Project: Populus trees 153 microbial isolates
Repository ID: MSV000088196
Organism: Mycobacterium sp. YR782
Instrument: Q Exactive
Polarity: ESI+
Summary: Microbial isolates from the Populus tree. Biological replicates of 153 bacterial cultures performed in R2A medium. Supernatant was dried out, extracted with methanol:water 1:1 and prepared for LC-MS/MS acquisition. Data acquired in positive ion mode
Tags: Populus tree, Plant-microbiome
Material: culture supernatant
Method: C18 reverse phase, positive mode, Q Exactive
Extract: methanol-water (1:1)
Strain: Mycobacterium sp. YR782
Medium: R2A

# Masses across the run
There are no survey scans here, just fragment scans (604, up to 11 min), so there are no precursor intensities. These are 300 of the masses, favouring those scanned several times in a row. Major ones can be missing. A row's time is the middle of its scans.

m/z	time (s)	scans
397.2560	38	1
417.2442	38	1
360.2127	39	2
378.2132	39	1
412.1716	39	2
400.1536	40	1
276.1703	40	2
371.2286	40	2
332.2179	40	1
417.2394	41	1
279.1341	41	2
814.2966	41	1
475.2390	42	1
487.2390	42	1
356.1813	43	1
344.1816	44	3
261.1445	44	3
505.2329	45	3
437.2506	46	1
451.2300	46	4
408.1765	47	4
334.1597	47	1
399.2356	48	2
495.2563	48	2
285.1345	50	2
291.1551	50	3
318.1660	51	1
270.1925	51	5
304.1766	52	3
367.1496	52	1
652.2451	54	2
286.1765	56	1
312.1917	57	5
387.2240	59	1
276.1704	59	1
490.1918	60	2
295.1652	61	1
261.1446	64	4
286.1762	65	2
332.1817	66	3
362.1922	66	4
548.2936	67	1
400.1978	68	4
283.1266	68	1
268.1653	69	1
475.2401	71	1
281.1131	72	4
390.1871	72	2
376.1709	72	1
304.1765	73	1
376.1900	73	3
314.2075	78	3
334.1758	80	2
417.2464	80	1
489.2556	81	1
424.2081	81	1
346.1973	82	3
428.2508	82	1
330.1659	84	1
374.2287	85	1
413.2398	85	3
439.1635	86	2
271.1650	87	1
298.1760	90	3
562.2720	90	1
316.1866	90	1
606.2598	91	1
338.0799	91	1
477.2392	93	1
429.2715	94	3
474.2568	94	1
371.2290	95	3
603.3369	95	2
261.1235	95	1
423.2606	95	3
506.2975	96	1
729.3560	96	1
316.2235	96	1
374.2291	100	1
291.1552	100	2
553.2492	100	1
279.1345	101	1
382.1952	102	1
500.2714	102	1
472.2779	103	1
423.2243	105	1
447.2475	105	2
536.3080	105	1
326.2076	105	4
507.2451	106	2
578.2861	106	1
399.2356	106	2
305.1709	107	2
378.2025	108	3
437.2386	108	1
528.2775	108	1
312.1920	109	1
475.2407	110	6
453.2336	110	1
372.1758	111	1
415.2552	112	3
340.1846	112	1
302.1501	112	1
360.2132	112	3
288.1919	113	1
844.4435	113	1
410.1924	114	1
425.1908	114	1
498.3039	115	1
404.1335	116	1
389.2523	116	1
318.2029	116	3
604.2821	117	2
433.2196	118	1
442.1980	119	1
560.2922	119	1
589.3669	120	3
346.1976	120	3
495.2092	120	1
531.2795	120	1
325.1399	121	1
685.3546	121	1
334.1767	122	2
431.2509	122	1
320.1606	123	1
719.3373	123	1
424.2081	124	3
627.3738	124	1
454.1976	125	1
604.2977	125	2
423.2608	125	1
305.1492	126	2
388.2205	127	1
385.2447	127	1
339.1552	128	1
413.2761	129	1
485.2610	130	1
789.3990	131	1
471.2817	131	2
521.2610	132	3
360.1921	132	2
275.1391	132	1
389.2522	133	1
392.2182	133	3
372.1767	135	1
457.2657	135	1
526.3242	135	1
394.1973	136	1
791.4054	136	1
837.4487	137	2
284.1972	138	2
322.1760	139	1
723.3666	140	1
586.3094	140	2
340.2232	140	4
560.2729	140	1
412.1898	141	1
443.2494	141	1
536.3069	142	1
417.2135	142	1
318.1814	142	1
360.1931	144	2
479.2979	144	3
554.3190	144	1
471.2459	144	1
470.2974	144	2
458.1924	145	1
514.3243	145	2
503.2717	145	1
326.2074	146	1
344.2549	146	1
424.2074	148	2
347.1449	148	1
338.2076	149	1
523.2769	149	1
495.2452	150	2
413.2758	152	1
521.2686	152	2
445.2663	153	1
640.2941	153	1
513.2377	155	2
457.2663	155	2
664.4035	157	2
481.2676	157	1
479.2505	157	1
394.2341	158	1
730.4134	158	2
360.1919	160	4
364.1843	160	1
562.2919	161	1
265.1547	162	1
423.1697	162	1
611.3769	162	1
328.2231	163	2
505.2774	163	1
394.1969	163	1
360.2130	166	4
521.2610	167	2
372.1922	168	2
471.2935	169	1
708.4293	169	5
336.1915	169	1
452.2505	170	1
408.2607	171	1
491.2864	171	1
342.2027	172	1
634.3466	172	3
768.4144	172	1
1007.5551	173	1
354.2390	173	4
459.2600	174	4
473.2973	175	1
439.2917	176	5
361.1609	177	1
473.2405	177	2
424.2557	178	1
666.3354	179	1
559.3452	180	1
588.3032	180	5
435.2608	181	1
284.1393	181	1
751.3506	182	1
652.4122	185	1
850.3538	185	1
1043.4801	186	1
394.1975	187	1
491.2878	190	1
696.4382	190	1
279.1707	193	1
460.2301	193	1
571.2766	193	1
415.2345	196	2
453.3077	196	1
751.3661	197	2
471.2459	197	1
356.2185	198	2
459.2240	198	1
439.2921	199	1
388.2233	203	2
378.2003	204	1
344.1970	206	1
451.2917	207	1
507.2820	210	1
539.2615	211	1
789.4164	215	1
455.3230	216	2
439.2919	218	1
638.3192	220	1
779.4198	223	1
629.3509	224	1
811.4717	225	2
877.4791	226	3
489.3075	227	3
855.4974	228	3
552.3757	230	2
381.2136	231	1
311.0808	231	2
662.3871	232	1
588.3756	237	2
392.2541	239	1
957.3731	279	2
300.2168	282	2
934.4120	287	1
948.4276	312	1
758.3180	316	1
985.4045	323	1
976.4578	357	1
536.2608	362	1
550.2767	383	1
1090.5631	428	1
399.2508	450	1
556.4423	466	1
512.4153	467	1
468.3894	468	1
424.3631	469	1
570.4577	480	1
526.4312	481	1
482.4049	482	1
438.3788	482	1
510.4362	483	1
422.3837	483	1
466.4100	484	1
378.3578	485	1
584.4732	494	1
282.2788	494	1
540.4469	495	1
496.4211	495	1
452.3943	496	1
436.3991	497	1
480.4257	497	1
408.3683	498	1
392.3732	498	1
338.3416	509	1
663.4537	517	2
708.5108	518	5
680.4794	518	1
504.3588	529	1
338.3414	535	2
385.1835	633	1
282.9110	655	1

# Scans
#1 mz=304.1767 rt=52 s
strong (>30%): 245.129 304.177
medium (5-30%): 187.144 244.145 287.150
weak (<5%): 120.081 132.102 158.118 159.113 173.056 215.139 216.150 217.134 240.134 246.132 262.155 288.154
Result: [M+H]+ of C15H21N5O2; a weak lead is N=C(N)NCCCC1NC(=O)C(Cc2ccccc2)NC1=O or something close to it. Estimated probability 0.65.
Assigned peaks:
  304.177 precursor
  287.150 C15H19N4O2+ (loss of NH3)
  245.129 C14H17N2O2+ (loss of CH5N3)
  244.145 C14H18N3O+ (loss of CH4N2O)
  217.134 C13H17N2O+ (loss of C2H5N3O)
  187.144 C9H19N2O2+

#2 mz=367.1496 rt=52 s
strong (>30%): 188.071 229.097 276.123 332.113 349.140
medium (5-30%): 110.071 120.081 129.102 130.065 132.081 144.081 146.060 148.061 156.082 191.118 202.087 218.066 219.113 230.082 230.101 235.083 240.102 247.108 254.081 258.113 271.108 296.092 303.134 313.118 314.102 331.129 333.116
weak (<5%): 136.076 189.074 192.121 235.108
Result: [M+H]+ of C17H22N2O7; probably 1-beta-D-Glucopyranosyl-L-tryptophan, NC(Cc1cn(C2OC(CO)C(O)C(O)C2O)c2ccccc12)C(=O)O or a near isomer. Estimated probability 0.82.
Assigned peaks:
  349.140 C17H21N2O6+ (loss of H2O)
  332.113 C17H18NO6+ (loss of H2O + NH3)
  331.129 C17H19N2O5+ (loss of 2 H2O)
  314.102 C17H16NO5+ (loss of 2 H2O + NH3)
  313.118 C17H17N2O4+ (loss of 3 H2O)
  303.134 C16H19N2O4+ (loss of CH2O2 + H2O)
  296.092 C17H14NO4+
  276.123 C15H18NO4+ (loss of C2H5NO3)
  271.108 C15H15N2O3+
  258.113 C15H16NO3+
  254.081 C15H12NO3+
  247.108 C13H15N2O3+
  240.102 C15H14NO2+
  235.108 C12H15N2O3+
  230.082 C13H12NO3+
  229.097 C13H13N2O2+
  219.113 C12H15N2O2+
  218.066 C8H12NO6+
  202.087 C12H12NO2+
  191.118 C11H15N2O+
  188.071 C11H10NO2+
  148.061 C5H10NO4+
  146.060 C9H8NO+
  144.081 C10H10N+
  136.076 C8H10NO+
  132.081 C9H10N+
  130.065 C9H8N+

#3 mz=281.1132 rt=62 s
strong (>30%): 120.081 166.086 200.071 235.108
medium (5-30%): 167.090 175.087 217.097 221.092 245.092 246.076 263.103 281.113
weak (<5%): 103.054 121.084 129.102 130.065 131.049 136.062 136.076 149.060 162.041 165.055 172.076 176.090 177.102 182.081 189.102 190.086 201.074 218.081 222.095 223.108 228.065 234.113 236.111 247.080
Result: [M+H]+, C13H16N2O5, NC(CC(=O)O)C(=O)NC(Cc1ccccc1)C(=O)O, Asp-Phe [level 2].
Assigned peaks:
  281.113 precursor
  263.103 C13H15N2O4+ (loss of H2O)
  246.076 C13H12NO4+ (loss of H2O + NH3)
  245.092 C13H13N2O3+ (loss of 2 H2O)
  235.108 C12H15N2O3+ (loss of CH2O2)
  228.065 C13H10NO3+ (loss of 2 H2O + NH3)
  221.092 C11H13N2O3+ from *C(N)C(=O)NC(Cc1ccccc1)C(=O)O
  218.081 C12H12NO3+ (loss of CH5NO2)
  217.097 C12H13N2O2+ (loss of CH2O2 + H2O)
  200.071 C12H10NO2+
  190.086 C11H12NO2+ (loss of C2H5NO3)
  189.102 C11H13N2O+ (loss of C2H4O4)
  175.087 C10H11N2O+
  172.076 C11H10NO+
  166.086 C9H12NO2+ from *NC(Cc1ccccc1)C(=O)O
  149.060 C9H9O2+ from *C(Cc1ccccc1)C(=O)O
  131.049 C9H7O+
  130.065 C9H8N+
  103.054 C8H7+

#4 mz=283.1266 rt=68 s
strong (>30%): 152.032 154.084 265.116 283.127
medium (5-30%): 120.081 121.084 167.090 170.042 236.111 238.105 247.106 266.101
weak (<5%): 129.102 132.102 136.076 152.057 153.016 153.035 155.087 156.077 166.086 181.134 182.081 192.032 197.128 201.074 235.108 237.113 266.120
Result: [M+Na]+ of C11H20N2O5; a weak lead is gamma-Glutamylleucine, CC(C)CC(NC(=O)CCC(N)C(=O)O)C(=O)O or something close to it. Estimated probability 0.53. Likely class: Carboxylic acids and derivatives.
Chance of each structure for C11H20N2O5 [M+Na]+:
  gamma-Glutamylleucine, CC(C)CC(NC(=O)CCC(N)C(=O)O)C(=O)O (0.15)
  gamma-Glu-Ile, CCC(C)C(NC(=O)CCC(N)C(=O)O)C(=O)O (0.05)
  not listed (0.80)
Assigned peaks:
  283.127 precursor
  266.101 C11H17NNaO5+ (loss of NH3)
  265.116 C11H18N2NaO4+ (loss of H2O)
  238.105 C10H17NNaO4+ (loss of CH3NO)
  170.042 C5H9NNaO4+
  154.084 C6H13NNaO2+
  152.032 C5H7NNaO3+

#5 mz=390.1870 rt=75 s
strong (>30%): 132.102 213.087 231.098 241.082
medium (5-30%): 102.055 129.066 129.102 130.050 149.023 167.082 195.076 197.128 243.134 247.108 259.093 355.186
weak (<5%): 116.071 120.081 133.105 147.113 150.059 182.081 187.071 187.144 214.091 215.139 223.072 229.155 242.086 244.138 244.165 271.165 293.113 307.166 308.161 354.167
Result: [M+H]+ of C16H27N3O8; a weak lead is Glu-Ile-Glu, CCC(C)C(NC(=O)C(N)CCC(=O)O)C(=O)NC(CCC(=O)O)C(=O)O or something close to it. Estimated probability 0.51.
Assigned peaks:
  271.165 C13H23N2O4+
  259.093 C10H15N2O6+
  247.108 C13H15N2O3+
  244.165 C11H22N3O3+
  243.134 C11H19N2O4+
  241.082 C10H13N2O5+
  231.098 C9H15N2O5+
  213.087 C9H13N2O4+
  197.128 C10H17N2O2+
  195.076 C9H11N2O3+
  167.082 C8H11N2O2+
  149.023 C8H5O3+
  132.102 C6H14NO2+
  130.050 C5H8NO3+
  129.066 C5H9N2O2+
  102.055 C4H8NO2+

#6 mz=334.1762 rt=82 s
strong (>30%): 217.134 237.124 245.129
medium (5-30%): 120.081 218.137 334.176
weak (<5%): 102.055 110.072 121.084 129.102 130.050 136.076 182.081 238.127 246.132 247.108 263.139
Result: [M+H]+ of C17H23N3O4; a weak lead is Pro-Phe-Ala, CC(NC(=O)C(Cc1ccccc1)NC(=O)C1CCCN1)C(=O)O or something close to it. Estimated probability 0.52. Likely class: Polypeptides.
Chance of each structure for C17H23N3O4 [M+H]+:
  Pro-Phe-Ala, CC(NC(=O)C(Cc1ccccc1)NC(=O)C1CCCN1)C(=O)O (0.35)
  not listed (0.65)
Assigned peaks:
  334.176 precursor
  245.129 C14H17N2O2+ (loss of C3H7NO2)
  237.124 C12H17N2O3+ (loss of C5H7NO)
  217.134 C13H17N2O+

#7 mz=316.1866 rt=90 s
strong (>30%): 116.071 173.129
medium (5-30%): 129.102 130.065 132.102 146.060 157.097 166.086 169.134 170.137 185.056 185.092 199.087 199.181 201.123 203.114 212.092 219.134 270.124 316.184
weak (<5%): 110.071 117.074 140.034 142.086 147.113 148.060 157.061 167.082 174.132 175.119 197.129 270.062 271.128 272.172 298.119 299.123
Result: [M+H]+ of C14H25N3O5; a weak lead is Leu-Ser-Pro, CC(C)CC(N)C(=O)NC(CO)C(=O)N1CCCC1C(=O)O or something close to it. Estimated probability 0.51.
Assigned peaks:
  316.184 precursor
  219.134 C9H19N2O4+ (loss of C5H7NO)
  212.092 C10H14NO4+
  201.123 C9H17N2O3+
  199.181 C11H23N2O+
  199.087 C12H11N2O+
  185.092 C8H13N2O3+
  185.056 C7H9N2O4+
  173.129 C8H17N2O2+
  169.134 C9H17N2O+
  166.086 C9H12NO2+
  157.097 C7H13N2O2+
  146.060 C9H8NO+
  140.034 C6H6NO3+
  132.102 C6H14NO2+
  130.065 C9H8N+
  116.071 C5H10NO2+

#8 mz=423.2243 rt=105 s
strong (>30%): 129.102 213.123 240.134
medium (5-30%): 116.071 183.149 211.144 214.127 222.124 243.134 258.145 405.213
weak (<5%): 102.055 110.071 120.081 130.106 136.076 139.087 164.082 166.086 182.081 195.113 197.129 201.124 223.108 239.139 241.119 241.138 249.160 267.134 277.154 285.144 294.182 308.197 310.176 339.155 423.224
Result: [M+H]+ of C20H30N4O6; a weak lead is Glu-Lys-Phe, NCCCCC(NC(=O)C(N)CCC(=O)O)C(=O)NC(Cc1ccccc1)C(=O)O or something close to it. Estimated probability 0.51.
Chance of each structure for C20H30N4O6 [M+H]+:
  Glu-Lys-Phe, NCCCCC(NC(=O)C(N)CCC(=O)O)C(=O)NC(Cc1ccccc1)C(=O)O (0.22)
  not listed (0.78)
Assigned peaks:
  423.224 precursor
  405.213 C20H29N4O5+ (loss of H2O)
  258.145 C11H20N3O4+
  243.134 C11H19N2O4+
  240.134 C11H18N3O3+
  222.124 C11H16N3O2+
  213.123 C10H17N2O3+
  211.144 C11H19N2O2+
  183.149 C10H19N2O+
  116.071 C5H10NO2+

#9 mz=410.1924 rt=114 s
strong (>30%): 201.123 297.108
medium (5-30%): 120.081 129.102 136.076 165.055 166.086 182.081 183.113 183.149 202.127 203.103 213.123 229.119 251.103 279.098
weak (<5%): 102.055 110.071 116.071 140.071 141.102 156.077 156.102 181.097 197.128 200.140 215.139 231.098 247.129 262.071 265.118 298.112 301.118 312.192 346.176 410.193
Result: [M+H]+ of C19H27N3O7; a weak lead is Ile-Asp-Tyr, CCC(C)C(N)C(=O)NC(CC(=O)O)C(=O)NC(Cc1ccc(O)cc1)C(=O)O or something close to it. Estimated probability 0.51.
Assigned peaks:
  410.193 precursor
  297.108 C13H17N2O6+
  279.098 C13H15N2O5+
  262.071 C13H12NO5+
  251.103 C12H15N2O4+
  229.119 C10H17N2O4+
  213.123 C10H17N2O3+
  203.103 C8H15N2O4+
  201.123 C9H17N2O3+
  183.149 C10H19N2O+
  183.113 C9H15N2O2+
  182.081 C9H12NO3+
  166.086 C9H12NO2+
  165.055 C9H9O3+
  136.076 C8H10NO+
  110.071 C5H8N3+

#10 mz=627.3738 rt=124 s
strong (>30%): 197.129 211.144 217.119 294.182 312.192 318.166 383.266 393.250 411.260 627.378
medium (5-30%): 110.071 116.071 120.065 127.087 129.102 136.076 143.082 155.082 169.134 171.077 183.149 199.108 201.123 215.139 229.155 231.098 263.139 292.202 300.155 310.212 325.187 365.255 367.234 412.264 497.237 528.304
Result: [M+H]+ of C29H50N6O9; a weak lead is CCC(C)C(NC(=O)C1CCCN1C(=O)C(N)C(C)C)C(=O)NC(C(=O)N1CCCC1C(=O)NC(C(=O)O)C(C)O)C(C)O or something close to it. Estimated probability 0.52.
Chance of each structure for C29H50N6O9 [M+H]+:
  CCC(C)C(NC(=O)C1CCCN1C(=O)C(N)C(C)C)C(=O)NC(C(=O)N1CCCC1C(=O)NC(C(=O)O)C(C)O)C(C)O (0.38)
  CC(C)CC(NC(=O)C1CCCN1C(=O)C(N)C(C)C)C(=O)NC(C(=O)N1CCCC1C(=O)NC(C(=O)O)C(C)O)C(C)O (in silico) (0.04)
  not listed (0.58)
Assigned peaks:
  627.378 precursor
  528.304 C24H42N5O8+ (loss of C5H9NO)
  318.166 C13H24N3O6+
  312.192 C15H26N3O4+
  310.212 C16H28N3O3+
  300.155 C13H22N3O5+
  294.182 C15H24N3O3+
  292.202 C16H26N3O2+
  263.139 C14H19N2O3+
  231.098 C9H15N2O5+
  229.155 C11H21N2O3+
  217.119 C9H17N2O4+
  215.139 C10H19N2O3+
  211.144 C11H19N2O2+
  201.123 C9H17N2O3+
  199.108 C9H15N2O3+
  197.129 C10H17N2O2+
  183.149 C10H19N2O+
  171.077 C7H11N2O3+
  169.134 C9H17N2O+
  155.082 C7H11N2O2+
  143.082 C6H11N2O2+
  136.076 C8H10NO+
  127.087 C6H11N2O+
  116.071 C5H10NO2+
  110.071 C5H8N3+

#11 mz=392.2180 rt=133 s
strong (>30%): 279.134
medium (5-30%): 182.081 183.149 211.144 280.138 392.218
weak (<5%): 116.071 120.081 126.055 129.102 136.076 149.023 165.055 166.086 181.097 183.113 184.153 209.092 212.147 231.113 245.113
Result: [M+H]+ of C20H29N3O5; a weak lead is Ile-Pro-Tyr, CCC(C)C(N)C(=O)N1CCCC1C(=O)NC(Cc1ccc(O)cc1)C(=O)O or something close to it. Estimated probability 0.52.
Chance of each structure for C20H29N3O5 [M+H]+:
  Ile-Pro-Tyr, CCC(C)C(N)C(=O)N1CCCC1C(=O)NC(Cc1ccc(O)cc1)C(=O)O (0.16)
  Leu-Pro-Tyr, CC(C)CC(N)C(=O)N1CCCC1C(=O)NC(Cc1ccc(O)cc1)C(=O)O (0.11)
  not listed (0.73)
Assigned peaks:
  392.218 precursor
  279.134 C14H19N2O4+
  211.144 C11H19N2O2+
  183.149 C10H19N2O+
  182.081 C9H12NO3+
  166.086 C9H12NO2+

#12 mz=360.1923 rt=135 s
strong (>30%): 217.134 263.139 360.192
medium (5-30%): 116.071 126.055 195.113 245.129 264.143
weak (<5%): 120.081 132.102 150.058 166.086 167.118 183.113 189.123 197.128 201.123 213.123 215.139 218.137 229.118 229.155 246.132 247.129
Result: [M+H]+ of C19H25N3O4; a weak lead is Pro-Pro-Phe, O=C(O)C(Cc1ccccc1)NC(=O)C1CCCN1C(=O)C1CCCN1 or something close to it. Estimated probability 0.55.
Assigned peaks:
  360.192 precursor
  263.139 C14H19N2O3+ (loss of C5H7NO)
  245.129 C14H17N2O2+
  217.134 C13H17N2O+
  195.113 C10H15N2O2+
  126.055 C6H8NO2+
  116.071 C5H10NO2+

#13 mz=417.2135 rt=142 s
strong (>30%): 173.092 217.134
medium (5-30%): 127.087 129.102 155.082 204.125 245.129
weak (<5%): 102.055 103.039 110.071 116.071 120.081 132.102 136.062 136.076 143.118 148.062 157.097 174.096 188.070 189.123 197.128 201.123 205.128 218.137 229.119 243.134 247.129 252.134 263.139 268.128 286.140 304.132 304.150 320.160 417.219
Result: [M+H]+ of C21H28N4O5; a weak lead is O=C(O)CNC(=O)C1CCCN1C(=O)C(Cc1ccccc1)NC(=O)C1CCCN1 or something close to it. Estimated probability 0.52.
Assigned peaks:
  263.139 C14H19N2O3+
  245.129 C14H17N2O2+
  217.134 C13H17N2O+
  173.092 C7H13N2O3+
  155.082 C7H11N2O2+
  127.087 C6H11N2O+

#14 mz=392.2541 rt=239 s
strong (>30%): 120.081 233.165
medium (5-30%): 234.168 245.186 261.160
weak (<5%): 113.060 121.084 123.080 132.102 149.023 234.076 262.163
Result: [M+H]+ of C21H33N3O4; a weak lead is Phe-Leu-Leu, CC(C)CC(NC(=O)C(CC(C)C)NC(=O)C(N)Cc1ccccc1)C(=O)O or something close to it. Estimated probability 0.53.
Chance of each structure for C21H33N3O4 [M+H]+:
  Phe-Leu-Leu, CC(C)CC(NC(=O)C(CC(C)C)NC(=O)C(N)Cc1ccccc1)C(=O)O (0.34)
  Phe-Leu-Ile, CCC(C)C(NC(=O)C(CC(C)C)NC(=O)C(N)Cc1ccccc1)C(=O)O (0.14)
  Phe-Ile-Leu, CCC(C)C(NC(=O)C(N)Cc1ccccc1)C(=O)NC(CC(C)C)C(=O)O (0.08)
  Phe-Ile-Ile, CCC(C)C(NC(=O)C(NC(=O)C(N)Cc1ccccc1)C(C)CC)C(=O)O (0.05)
  not listed (0.39)
Assigned peaks:
  261.160 C15H21N2O2+
  245.186 C12H25N2O3+
  233.165 C14H21N2O+
  149.023 C8H5O3+

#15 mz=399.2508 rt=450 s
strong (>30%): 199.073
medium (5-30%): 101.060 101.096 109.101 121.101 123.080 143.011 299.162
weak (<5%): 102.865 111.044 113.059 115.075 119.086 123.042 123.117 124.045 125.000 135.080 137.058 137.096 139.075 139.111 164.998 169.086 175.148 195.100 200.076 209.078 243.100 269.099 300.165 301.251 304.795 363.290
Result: Level 3: C18H39O7P | [M+H]+ | Tri(butoxyethyl)phosphate or isomer | CCCCOCCOP(=O)(OCCOCCCC)OCCOCCCC.
Assigned peaks:
  299.162 C12H28O6P+
  243.100 C8H20O6P+
  199.073 C6H16O5P+
  143.011 C2H8O5P+
  125.000 C2H6O4P+

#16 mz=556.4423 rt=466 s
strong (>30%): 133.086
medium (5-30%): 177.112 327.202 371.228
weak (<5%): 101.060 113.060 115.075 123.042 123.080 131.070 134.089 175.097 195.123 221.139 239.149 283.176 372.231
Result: [M+NH4]+ of C28H58O9; a weak lead is Octaethylene glycol monododecyl ether, CCCCCCCCCCCCOCCOCCOCCOCCOCCOCCOCCOCCO or something close to it. Estimated probability 0.68. Likely class: Organooxygen compounds.
Assigned peaks:
  371.228 C16H35O9+
  327.202 C14H31O8+
  283.176 C12H27O7+
  221.139 C10H21O5+
  177.112 C8H17O4+
  133.086 C6H13O3+

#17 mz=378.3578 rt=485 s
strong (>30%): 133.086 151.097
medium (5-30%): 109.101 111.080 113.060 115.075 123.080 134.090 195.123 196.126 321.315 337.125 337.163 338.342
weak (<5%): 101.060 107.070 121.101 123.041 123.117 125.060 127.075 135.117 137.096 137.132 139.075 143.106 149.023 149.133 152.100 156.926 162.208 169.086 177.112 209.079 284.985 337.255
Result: [M+NH4]+ of C21H44O4; a weak lead is 2-[2-(2-pentadecoxyethoxy)ethoxy]ethanol, CCCCCCCCCCCCCCCOCCOCCOCCO or something close to it. Estimated probability 0.54.
Assigned peaks:
  151.097 C6H15O4+
  123.117 C9H15+
  123.080 C8H11O+
  121.101 C9H13+
  115.075 C6H11O2+
  113.060 C6H9O2+
  111.080 C7H11O+
  109.101 C8H13+
  101.060 C5H9O2+

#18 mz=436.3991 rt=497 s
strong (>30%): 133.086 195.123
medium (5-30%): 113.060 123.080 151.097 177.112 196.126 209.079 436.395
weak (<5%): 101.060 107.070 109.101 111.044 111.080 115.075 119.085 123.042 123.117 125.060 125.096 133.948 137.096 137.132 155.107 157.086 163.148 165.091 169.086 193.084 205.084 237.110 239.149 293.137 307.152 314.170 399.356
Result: [M+NH4]+ of C24H50O5; a weak lead is 2-[2-[2-(2-hexadecoxyethoxy)ethoxy]ethoxy]ethanol, CCCCCCCCCCCCCCCCOCCOCCOCCOCCO or something close to it. Estimated probability 0.68.
Assigned peaks:
  195.123 C8H19O5+
  151.097 C6H15O4+
  123.117 C9H15+
  123.080 C8H11O+
  115.075 C6H11O2+
  113.060 C6H9O2+
  111.080 C7H11O+

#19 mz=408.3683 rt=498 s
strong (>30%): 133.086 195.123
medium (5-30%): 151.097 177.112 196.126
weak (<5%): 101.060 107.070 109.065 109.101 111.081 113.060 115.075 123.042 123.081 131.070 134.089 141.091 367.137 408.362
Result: [M+NH4]+ of C22H46O5; a weak lead is 2-[2-[2-(2-tetradecoxyethoxy)ethoxy]ethoxy]ethanol, CCCCCCCCCCCCCCOCCOCCOCCOCCO or something close to it. Estimated probability 0.69.
Assigned peaks:
  195.123 C8H19O5+
  151.097 C6H15O4+
  107.070 C4H11O3+

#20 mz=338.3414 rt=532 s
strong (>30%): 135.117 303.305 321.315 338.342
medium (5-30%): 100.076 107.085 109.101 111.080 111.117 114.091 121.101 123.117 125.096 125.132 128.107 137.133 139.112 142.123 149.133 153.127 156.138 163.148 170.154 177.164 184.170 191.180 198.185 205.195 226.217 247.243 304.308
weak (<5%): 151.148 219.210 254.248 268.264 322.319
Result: Lipid FA 22:1 amide (C22H43NO, [M+H]+), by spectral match.
Assigned peaks:
  338.342 precursor
  321.315 C22H41O+ (loss of NH3)
  303.305 C22H39+ (loss of H2O + NH3)
  268.264 C17H34NO+ (loss of C5H10)
  254.248 C16H32NO+ (loss of C6H12)
  226.217 C14H28NO+
  198.185 C12H24NO+
  184.170 C11H22NO+
  177.164 C13H21+
  170.154 C10H20NO+
  163.148 C12H19+
  156.138 C9H18NO+
  153.127 C10H17O+
  151.148 C11H19+
  149.133 C11H17+
  142.123 C8H16NO+
  139.112 C9H15O+
  137.133 C10H17+
  135.117 C10H15+
  128.107 C7H14NO+
  125.132 C9H17+
  123.117 C9H15+
  121.101 C9H13+
  114.091 C6H12NO+
  111.117 C8H15+
  109.101 C8H13+

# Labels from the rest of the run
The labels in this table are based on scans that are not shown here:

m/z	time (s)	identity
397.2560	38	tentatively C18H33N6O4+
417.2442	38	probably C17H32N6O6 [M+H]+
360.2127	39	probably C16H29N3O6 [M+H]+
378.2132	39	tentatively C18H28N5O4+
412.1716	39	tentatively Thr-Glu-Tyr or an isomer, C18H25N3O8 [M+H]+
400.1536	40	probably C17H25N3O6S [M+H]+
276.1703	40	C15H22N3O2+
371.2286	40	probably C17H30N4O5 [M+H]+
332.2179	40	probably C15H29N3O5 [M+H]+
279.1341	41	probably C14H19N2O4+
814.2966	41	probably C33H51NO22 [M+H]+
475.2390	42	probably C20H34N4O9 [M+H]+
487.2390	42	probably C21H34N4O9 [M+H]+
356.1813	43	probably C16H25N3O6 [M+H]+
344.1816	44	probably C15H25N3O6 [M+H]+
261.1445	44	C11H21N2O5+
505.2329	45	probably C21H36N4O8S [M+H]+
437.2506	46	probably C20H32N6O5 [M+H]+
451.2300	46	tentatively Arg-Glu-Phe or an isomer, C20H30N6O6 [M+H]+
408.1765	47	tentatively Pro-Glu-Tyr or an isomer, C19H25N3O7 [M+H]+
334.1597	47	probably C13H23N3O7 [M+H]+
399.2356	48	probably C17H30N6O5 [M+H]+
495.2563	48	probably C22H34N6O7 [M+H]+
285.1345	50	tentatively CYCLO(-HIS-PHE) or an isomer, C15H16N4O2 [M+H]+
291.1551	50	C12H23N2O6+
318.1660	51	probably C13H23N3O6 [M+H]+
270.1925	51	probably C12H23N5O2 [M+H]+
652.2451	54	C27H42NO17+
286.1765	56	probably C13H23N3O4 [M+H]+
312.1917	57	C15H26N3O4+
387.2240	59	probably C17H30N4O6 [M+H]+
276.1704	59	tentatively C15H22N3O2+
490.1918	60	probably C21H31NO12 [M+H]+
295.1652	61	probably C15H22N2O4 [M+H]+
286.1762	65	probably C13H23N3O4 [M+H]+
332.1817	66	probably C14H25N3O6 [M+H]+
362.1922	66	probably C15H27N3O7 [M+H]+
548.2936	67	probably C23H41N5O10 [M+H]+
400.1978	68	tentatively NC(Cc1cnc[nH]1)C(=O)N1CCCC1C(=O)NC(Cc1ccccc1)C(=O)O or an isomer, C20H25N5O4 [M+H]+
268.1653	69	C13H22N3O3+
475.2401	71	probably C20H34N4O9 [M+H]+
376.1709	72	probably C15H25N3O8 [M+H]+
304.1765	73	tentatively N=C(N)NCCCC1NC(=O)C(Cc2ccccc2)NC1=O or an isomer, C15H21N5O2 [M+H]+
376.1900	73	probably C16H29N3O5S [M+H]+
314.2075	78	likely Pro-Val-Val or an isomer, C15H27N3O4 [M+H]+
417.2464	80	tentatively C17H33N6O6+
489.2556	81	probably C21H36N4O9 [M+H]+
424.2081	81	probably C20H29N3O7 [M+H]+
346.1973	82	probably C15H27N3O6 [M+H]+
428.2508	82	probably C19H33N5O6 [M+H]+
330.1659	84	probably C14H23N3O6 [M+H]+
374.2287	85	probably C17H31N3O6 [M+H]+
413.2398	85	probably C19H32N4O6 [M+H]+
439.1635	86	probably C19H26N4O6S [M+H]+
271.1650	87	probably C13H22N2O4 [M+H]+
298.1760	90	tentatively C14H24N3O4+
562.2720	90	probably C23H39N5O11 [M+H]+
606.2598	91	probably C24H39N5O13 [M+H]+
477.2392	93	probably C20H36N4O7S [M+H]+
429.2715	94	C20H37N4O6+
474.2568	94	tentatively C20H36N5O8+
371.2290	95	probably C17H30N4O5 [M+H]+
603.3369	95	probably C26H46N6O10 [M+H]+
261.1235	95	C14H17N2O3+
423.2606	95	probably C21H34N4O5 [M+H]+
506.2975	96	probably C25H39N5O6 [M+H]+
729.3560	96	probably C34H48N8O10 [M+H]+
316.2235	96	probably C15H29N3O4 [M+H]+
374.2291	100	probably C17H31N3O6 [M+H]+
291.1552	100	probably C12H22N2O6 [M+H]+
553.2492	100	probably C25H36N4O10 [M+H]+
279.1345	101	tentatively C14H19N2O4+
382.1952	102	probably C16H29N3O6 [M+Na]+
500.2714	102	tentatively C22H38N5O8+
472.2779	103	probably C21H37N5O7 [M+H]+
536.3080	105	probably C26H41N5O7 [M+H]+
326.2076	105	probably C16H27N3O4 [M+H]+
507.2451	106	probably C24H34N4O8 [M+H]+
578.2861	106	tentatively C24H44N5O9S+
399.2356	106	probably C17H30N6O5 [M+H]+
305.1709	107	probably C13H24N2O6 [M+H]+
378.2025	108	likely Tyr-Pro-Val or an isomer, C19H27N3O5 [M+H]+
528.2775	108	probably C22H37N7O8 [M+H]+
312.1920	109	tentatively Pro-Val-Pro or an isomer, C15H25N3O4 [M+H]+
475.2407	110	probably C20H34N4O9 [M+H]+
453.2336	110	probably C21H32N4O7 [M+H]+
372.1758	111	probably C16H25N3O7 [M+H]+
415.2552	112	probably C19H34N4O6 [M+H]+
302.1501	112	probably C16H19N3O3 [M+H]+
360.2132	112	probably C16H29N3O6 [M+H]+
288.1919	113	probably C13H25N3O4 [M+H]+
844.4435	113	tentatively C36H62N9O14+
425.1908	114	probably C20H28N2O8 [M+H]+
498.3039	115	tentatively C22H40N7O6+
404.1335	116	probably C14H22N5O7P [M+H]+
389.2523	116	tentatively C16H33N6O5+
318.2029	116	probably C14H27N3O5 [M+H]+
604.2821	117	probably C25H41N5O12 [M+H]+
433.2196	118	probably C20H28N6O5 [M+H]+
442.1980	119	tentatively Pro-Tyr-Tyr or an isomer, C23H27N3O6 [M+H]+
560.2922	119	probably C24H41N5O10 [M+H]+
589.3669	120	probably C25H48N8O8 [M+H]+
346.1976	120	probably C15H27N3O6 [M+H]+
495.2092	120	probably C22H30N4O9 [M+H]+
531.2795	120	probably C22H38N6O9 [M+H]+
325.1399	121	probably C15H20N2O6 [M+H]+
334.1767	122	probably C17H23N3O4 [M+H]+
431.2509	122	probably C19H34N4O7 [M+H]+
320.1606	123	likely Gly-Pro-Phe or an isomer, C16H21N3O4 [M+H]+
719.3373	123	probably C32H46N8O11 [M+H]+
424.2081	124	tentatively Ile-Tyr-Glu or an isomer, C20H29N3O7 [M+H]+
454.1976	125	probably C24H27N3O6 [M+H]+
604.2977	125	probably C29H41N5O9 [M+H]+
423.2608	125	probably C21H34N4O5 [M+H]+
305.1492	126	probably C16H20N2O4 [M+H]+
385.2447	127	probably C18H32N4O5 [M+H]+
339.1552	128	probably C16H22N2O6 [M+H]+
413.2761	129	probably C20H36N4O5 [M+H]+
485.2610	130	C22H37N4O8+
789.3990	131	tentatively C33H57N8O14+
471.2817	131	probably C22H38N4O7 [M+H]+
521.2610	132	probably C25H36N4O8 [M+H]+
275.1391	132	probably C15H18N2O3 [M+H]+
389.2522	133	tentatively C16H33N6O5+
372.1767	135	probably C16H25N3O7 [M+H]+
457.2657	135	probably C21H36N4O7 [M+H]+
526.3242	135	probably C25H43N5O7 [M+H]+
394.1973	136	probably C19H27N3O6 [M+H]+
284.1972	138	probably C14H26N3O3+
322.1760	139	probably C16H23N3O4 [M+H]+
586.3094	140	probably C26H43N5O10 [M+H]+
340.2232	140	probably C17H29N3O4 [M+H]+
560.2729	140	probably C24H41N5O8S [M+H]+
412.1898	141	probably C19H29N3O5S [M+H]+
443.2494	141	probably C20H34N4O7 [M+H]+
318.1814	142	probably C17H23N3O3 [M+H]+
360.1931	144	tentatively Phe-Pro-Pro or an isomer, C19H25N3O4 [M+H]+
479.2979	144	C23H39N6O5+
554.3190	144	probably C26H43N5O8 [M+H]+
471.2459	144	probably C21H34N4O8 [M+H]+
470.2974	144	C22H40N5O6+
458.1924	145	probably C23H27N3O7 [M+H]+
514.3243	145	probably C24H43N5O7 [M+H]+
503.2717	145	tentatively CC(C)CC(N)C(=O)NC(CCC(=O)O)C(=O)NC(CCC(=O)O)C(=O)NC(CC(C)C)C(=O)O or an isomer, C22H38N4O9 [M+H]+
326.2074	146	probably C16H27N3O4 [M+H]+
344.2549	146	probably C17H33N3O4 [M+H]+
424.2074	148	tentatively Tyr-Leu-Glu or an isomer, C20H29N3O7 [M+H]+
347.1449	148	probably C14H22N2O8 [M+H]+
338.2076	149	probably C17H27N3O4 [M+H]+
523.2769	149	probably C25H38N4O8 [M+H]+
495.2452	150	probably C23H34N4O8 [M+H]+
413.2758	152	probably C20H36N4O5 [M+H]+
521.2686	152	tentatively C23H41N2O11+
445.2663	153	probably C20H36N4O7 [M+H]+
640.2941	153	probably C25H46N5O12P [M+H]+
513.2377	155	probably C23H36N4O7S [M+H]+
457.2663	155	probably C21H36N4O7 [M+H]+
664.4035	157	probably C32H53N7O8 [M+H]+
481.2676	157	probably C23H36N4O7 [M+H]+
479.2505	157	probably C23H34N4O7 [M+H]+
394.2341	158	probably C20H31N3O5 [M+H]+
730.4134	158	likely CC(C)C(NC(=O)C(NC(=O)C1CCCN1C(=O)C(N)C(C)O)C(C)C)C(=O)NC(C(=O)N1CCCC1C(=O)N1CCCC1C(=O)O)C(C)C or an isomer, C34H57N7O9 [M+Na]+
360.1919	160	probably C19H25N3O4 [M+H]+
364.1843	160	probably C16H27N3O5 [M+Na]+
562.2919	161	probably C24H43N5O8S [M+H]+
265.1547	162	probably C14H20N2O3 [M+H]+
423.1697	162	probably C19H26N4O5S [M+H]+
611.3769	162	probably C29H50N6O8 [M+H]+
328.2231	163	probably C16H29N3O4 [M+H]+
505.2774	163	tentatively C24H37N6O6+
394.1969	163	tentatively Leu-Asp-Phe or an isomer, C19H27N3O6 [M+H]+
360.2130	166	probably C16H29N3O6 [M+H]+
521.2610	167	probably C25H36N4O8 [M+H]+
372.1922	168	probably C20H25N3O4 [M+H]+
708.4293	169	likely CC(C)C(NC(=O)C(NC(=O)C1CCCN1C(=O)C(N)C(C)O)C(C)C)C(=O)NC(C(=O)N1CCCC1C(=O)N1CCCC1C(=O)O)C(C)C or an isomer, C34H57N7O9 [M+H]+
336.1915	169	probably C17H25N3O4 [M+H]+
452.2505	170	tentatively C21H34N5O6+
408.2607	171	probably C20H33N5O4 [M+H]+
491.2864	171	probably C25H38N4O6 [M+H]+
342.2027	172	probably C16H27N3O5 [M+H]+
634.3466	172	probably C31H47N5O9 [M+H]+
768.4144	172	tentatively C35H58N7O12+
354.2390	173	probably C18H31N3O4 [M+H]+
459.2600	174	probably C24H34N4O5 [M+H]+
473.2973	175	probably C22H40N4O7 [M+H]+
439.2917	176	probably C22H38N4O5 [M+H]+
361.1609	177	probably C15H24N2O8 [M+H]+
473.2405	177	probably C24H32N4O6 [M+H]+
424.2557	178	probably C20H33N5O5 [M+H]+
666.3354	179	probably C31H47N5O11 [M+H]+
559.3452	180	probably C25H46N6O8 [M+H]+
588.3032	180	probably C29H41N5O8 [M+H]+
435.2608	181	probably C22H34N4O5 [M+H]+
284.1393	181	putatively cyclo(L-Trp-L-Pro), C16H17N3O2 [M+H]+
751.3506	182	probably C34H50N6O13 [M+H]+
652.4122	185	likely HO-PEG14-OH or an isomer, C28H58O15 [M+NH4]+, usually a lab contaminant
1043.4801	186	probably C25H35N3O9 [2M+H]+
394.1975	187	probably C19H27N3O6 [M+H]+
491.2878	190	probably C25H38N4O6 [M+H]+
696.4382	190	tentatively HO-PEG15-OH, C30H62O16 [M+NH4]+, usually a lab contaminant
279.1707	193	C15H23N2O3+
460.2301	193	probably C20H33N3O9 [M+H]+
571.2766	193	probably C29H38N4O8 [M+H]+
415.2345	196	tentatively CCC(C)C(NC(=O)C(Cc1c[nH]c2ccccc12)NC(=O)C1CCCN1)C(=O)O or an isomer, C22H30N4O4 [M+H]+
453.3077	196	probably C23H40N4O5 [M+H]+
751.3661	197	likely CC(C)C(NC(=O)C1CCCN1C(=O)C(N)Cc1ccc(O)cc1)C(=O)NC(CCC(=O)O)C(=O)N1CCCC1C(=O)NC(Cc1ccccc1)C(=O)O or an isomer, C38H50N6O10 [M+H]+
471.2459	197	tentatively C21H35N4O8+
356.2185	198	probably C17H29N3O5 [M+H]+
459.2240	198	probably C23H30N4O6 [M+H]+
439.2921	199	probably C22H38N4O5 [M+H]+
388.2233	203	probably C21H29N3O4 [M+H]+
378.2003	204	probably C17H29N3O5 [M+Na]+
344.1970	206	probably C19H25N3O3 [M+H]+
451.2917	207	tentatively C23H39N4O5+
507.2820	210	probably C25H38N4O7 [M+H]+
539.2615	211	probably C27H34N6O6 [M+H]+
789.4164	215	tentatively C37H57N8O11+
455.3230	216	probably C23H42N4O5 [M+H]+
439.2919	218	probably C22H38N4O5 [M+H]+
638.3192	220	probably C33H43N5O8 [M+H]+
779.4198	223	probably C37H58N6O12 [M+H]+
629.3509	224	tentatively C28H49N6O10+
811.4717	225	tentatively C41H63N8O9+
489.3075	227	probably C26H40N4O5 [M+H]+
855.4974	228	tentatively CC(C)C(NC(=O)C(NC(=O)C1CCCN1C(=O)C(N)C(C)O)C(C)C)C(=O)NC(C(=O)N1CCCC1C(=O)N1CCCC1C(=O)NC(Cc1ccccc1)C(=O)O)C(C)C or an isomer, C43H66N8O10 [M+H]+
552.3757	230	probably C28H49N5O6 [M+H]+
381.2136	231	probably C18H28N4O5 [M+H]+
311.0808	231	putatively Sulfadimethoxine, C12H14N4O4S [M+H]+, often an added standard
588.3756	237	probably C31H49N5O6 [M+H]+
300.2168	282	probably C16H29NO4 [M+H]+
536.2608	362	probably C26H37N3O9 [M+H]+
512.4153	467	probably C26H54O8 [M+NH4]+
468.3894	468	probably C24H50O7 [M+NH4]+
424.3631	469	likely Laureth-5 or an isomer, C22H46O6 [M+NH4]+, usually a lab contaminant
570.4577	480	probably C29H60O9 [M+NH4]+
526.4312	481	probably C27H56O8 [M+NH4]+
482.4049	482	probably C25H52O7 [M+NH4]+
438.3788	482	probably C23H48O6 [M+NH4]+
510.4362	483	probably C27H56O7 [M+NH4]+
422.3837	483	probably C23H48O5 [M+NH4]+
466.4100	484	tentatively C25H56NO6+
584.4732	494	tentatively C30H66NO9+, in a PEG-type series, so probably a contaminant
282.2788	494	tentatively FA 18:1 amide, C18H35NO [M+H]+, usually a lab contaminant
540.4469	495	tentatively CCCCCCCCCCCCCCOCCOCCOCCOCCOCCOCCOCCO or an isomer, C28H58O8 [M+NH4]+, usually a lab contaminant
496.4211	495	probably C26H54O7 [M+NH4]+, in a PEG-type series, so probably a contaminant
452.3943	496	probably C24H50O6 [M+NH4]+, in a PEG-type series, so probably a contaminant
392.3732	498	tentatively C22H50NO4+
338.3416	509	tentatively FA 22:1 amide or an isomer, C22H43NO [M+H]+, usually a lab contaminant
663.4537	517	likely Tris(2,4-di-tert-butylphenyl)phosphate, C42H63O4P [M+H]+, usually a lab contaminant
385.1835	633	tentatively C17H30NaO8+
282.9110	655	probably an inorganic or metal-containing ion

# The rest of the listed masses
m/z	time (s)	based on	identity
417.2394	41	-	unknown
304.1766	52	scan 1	tentatively N=C(N)NCCCC1NC(=O)C(Cc2ccccc2)NC1=O or an isomer, C15H21N5O2 [M+H]+
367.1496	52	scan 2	likely 1-beta-D-Glucopyranosyl-L-tryptophan or an isomer, C17H22N2O7 [M+H]+
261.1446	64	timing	probably [M+H]+ of the molecule that gives 283.1266 (tentatively gamma-Glutamylleucine or an isomer)
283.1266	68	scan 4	tentatively gamma-Glutamylleucine or an isomer, C11H20N2O5 [M+Na]+
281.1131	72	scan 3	putatively Asp-Phe, C13H16N2O5 [M+H]+
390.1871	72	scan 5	tentatively Glu-Ile-Glu or an isomer, C16H27N3O8 [M+H]+
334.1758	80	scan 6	tentatively Pro-Phe-Ala or an isomer, C17H23N3O4 [M+H]+
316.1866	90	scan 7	tentatively Leu-Ser-Pro or an isomer, C14H25N3O5 [M+H]+
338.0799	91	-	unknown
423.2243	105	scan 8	tentatively Glu-Lys-Phe or an isomer, C20H30N4O6 [M+H]+
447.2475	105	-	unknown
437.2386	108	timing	probably [M+Na]+ of the molecule that gives 415.2552 (C19H34N4O6)
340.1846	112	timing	probably [M+Na]+ of the molecule that gives 318.2029 (C14H27N3O5)
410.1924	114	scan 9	tentatively Ile-Asp-Tyr or an isomer, C19H27N3O7 [M+H]+
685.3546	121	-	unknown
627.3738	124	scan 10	tentatively CCC(C)C(NC(=O)C1CCCN1C(=O)C(N)C(C)C)C(=O)NC(C(=O)N1CCCC1C(=O)NC(C(=O)O)C(C)O)C(C)O or an isomer, C29H50N6O9 [M+H]+
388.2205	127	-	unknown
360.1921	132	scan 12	tentatively Pro-Pro-Phe or an isomer, C19H25N3O4 [M+H]+
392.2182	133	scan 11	tentatively Ile-Pro-Tyr or an isomer, C20H29N3O5 [M+H]+
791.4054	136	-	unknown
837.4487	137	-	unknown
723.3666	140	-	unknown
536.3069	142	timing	probably [M+Na]+ of the molecule that gives 514.3243 (C24H43N5O7)
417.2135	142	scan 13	tentatively O=C(O)CNC(=O)C1CCCN1C(=O)C(Cc1ccccc1)NC(=O)C1CCCN1 or an isomer, C21H28N4O5 [M+H]+
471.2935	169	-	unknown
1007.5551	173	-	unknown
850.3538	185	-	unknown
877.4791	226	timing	probably [M+Na]+ of the molecule that gives 855.4974 (C43H66N8O10)
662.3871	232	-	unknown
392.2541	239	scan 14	tentatively Phe-Leu-Leu or an isomer, C21H33N3O4 [M+H]+
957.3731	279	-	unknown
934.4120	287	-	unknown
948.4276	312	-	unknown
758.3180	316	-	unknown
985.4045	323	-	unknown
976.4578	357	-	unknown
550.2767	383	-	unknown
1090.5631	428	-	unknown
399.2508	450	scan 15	tentatively Tri(butoxyethyl)phosphate or an isomer, C18H39O7P [M+H]+, usually a lab contaminant
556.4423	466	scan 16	tentatively Octaethylene glycol monododecyl ether or an isomer, C28H58O9 [M+NH4]+, usually a lab contaminant
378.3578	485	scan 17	tentatively 2-[2-(2-pentadecoxyethoxy)ethoxy]ethanol or an isomer, C21H44O4 [M+NH4]+, usually a lab contaminant
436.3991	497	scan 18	tentatively 2-[2-[2-(2-hexadecoxyethoxy)ethoxy]ethoxy]ethanol or an isomer, C24H50O5 [M+NH4]+, usually a lab contaminant
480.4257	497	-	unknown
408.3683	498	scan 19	tentatively 2-[2-[2-(2-tetradecoxyethoxy)ethoxy]ethoxy]ethanol or an isomer, C22H46O5 [M+NH4]+, usually a lab contaminant
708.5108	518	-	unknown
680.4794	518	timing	probably [M+NH4]+ of the molecule that gives 663.4537 (likely Tris(2,4-di-tert-butylphenyl)phosphate), usually a lab contaminant
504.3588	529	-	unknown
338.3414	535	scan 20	putatively FA 22:1 amide, C22H43NO [M+H]+, usually a lab contaminant

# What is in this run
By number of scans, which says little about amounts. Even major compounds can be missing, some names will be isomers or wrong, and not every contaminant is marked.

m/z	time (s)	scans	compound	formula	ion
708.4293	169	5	likely CC(C)C(NC(=O)C(NC(=O)C1CCCN1C(=O)C(N)C(C)O)C(C)C)C(=O)NC(C(=O)N1CCCC1C(=O)N1CCCC1C(=O)O)C(C)C or an isomer	C34H57N7O9	[M+H]+
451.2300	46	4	tentatively Arg-Glu-Phe or an isomer	C20H30N6O6	[M+H]+
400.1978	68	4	tentatively NC(Cc1cnc[nH]1)C(=O)N1CCCC1C(=O)NC(Cc1ccccc1)C(=O)O or an isomer	C20H25N5O4	[M+H]+
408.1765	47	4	tentatively Pro-Glu-Tyr or an isomer	C19H25N3O7	[M+H]+
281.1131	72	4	putatively Asp-Phe	C13H16N2O5	[M+H]+
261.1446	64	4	tentatively gamma-Glutamylleucine or an isomer	C11H20N2O5	probably [M+H]+
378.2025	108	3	likely Tyr-Pro-Val or an isomer	C19H27N3O5	[M+H]+
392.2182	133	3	tentatively Ile-Pro-Tyr or an isomer	C20H29N3O5	[M+H]+
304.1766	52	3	tentatively N=C(N)NCCCC1NC(=O)C(Cc2ccccc2)NC1=O or an isomer	C15H21N5O2	[M+H]+
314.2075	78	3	likely Pro-Val-Val or an isomer	C15H27N3O4	[M+H]+
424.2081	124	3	tentatively Ile-Tyr-Glu or an isomer	C20H29N3O7	[M+H]+
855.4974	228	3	tentatively CC(C)C(NC(=O)C(NC(=O)C1CCCN1C(=O)C(N)C(C)O)C(C)C)C(=O)NC(C(=O)N1CCCC1C(=O)N1CCCC1C(=O)NC(Cc1ccccc1)C(=O)O)C(C)C or an isomer	C43H66N8O10	[M+H]+
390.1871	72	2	tentatively Glu-Ile-Glu or an isomer	C16H27N3O8	[M+H]+
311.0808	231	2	putatively Sulfadimethoxine, often an added standard	C12H14N4O4S	[M+H]+
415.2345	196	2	tentatively CCC(C)C(NC(=O)C(Cc1c[nH]c2ccccc12)NC(=O)C1CCCN1)C(=O)O or an isomer	C22H30N4O4	[M+H]+
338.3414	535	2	putatively FA 22:1 amide, usually a lab contaminant	C22H43NO	[M+H]+
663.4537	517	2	likely Tris(2,4-di-tert-butylphenyl)phosphate, usually a lab contaminant	C42H63O4P	[M+H]+
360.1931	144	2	tentatively Phe-Pro-Pro or an isomer	C19H25N3O4	[M+H]+
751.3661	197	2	likely CC(C)C(NC(=O)C1CCCN1C(=O)C(N)Cc1ccc(O)cc1)C(=O)NC(CCC(=O)O)C(=O)N1CCCC1C(=O)NC(Cc1ccccc1)C(=O)O or an isomer	C38H50N6O10	[M+H]+
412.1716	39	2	tentatively Thr-Glu-Tyr or an isomer	C18H25N3O8	[M+H]+
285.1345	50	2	tentatively CYCLO(-HIS-PHE) or an isomer	C15H16N4O2	[M+H]+
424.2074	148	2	tentatively Tyr-Leu-Glu or an isomer	C20H29N3O7	[M+H]+
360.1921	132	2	tentatively Pro-Pro-Phe or an isomer	C19H25N3O4	[M+H]+
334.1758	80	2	tentatively Pro-Phe-Ala or an isomer	C17H23N3O4	[M+H]+
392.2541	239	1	tentatively Phe-Leu-Leu or an isomer	C21H33N3O4	[M+H]+
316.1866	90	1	tentatively Leu-Ser-Pro or an isomer	C14H25N3O5	[M+H]+
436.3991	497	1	tentatively 2-[2-[2-(2-hexadecoxyethoxy)ethoxy]ethoxy]ethanol or an isomer, usually a lab contaminant	C24H50O5	[M+NH4]+
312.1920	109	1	tentatively Pro-Val-Pro or an isomer	C15H25N3O4	[M+H]+
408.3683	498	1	tentatively 2-[2-[2-(2-tetradecoxyethoxy)ethoxy]ethoxy]ethanol or an isomer, usually a lab contaminant	C22H46O5	[M+NH4]+
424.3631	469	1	likely Laureth-5 or an isomer, usually a lab contaminant	C22H46O6	[M+NH4]+
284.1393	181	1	putatively cyclo(L-Trp-L-Pro)	C16H17N3O2	[M+H]+
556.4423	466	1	tentatively Octaethylene glycol monododecyl ether or an isomer, usually a lab contaminant	C28H58O9	[M+NH4]+
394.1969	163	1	tentatively Leu-Asp-Phe or an isomer	C19H27N3O6	[M+H]+
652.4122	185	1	likely HO-PEG14-OH or an isomer, usually a lab contaminant	C28H58O15	[M+NH4]+
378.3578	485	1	tentatively 2-[2-(2-pentadecoxyethoxy)ethoxy]ethanol or an isomer, usually a lab contaminant	C21H44O4	[M+NH4]+
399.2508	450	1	tentatively Tri(butoxyethyl)phosphate or an isomer, usually a lab contaminant	C18H39O7P	[M+H]+
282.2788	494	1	tentatively FA 18:1 amide, usually a lab contaminant	C18H35NO	[M+H]+
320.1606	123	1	likely Gly-Pro-Phe or an isomer	C16H21N3O4	[M+H]+
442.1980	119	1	tentatively Pro-Tyr-Tyr or an isomer	C23H27N3O6	[M+H]+
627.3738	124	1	tentatively CCC(C)C(NC(=O)C1CCCN1C(=O)C(N)C(C)C)C(=O)NC(C(=O)N1CCCC1C(=O)NC(C(=O)O)C(C)O)C(C)O or an isomer	C29H50N6O9	[M+H]+
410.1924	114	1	tentatively Ile-Asp-Tyr or an isomer	C19H27N3O7	[M+H]+
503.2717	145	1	tentatively CC(C)CC(N)C(=O)NC(CCC(=O)O)C(=O)NC(CCC(=O)O)C(=O)NC(CC(C)C)C(=O)O or an isomer	C22H38N4O9	[M+H]+
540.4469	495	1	tentatively CCCCCCCCCCCCCCOCCOCCOCCOCCOCCOCCOCCO or an isomer, usually a lab contaminant	C28H58O8	[M+NH4]+
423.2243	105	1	tentatively Glu-Lys-Phe or an isomer	C20H30N4O6	[M+H]+
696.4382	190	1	tentatively HO-PEG15-OH, usually a lab contaminant	C30H62O16	[M+NH4]+
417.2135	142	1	tentatively O=C(O)CNC(=O)C1CCCN1C(=O)C(Cc1ccccc1)NC(=O)C1CCCN1 or an isomer	C21H28N4O5	[M+H]+
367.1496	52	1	likely 1-beta-D-Glucopyranosyl-L-tryptophan or an isomer	C17H22N2O7	[M+H]+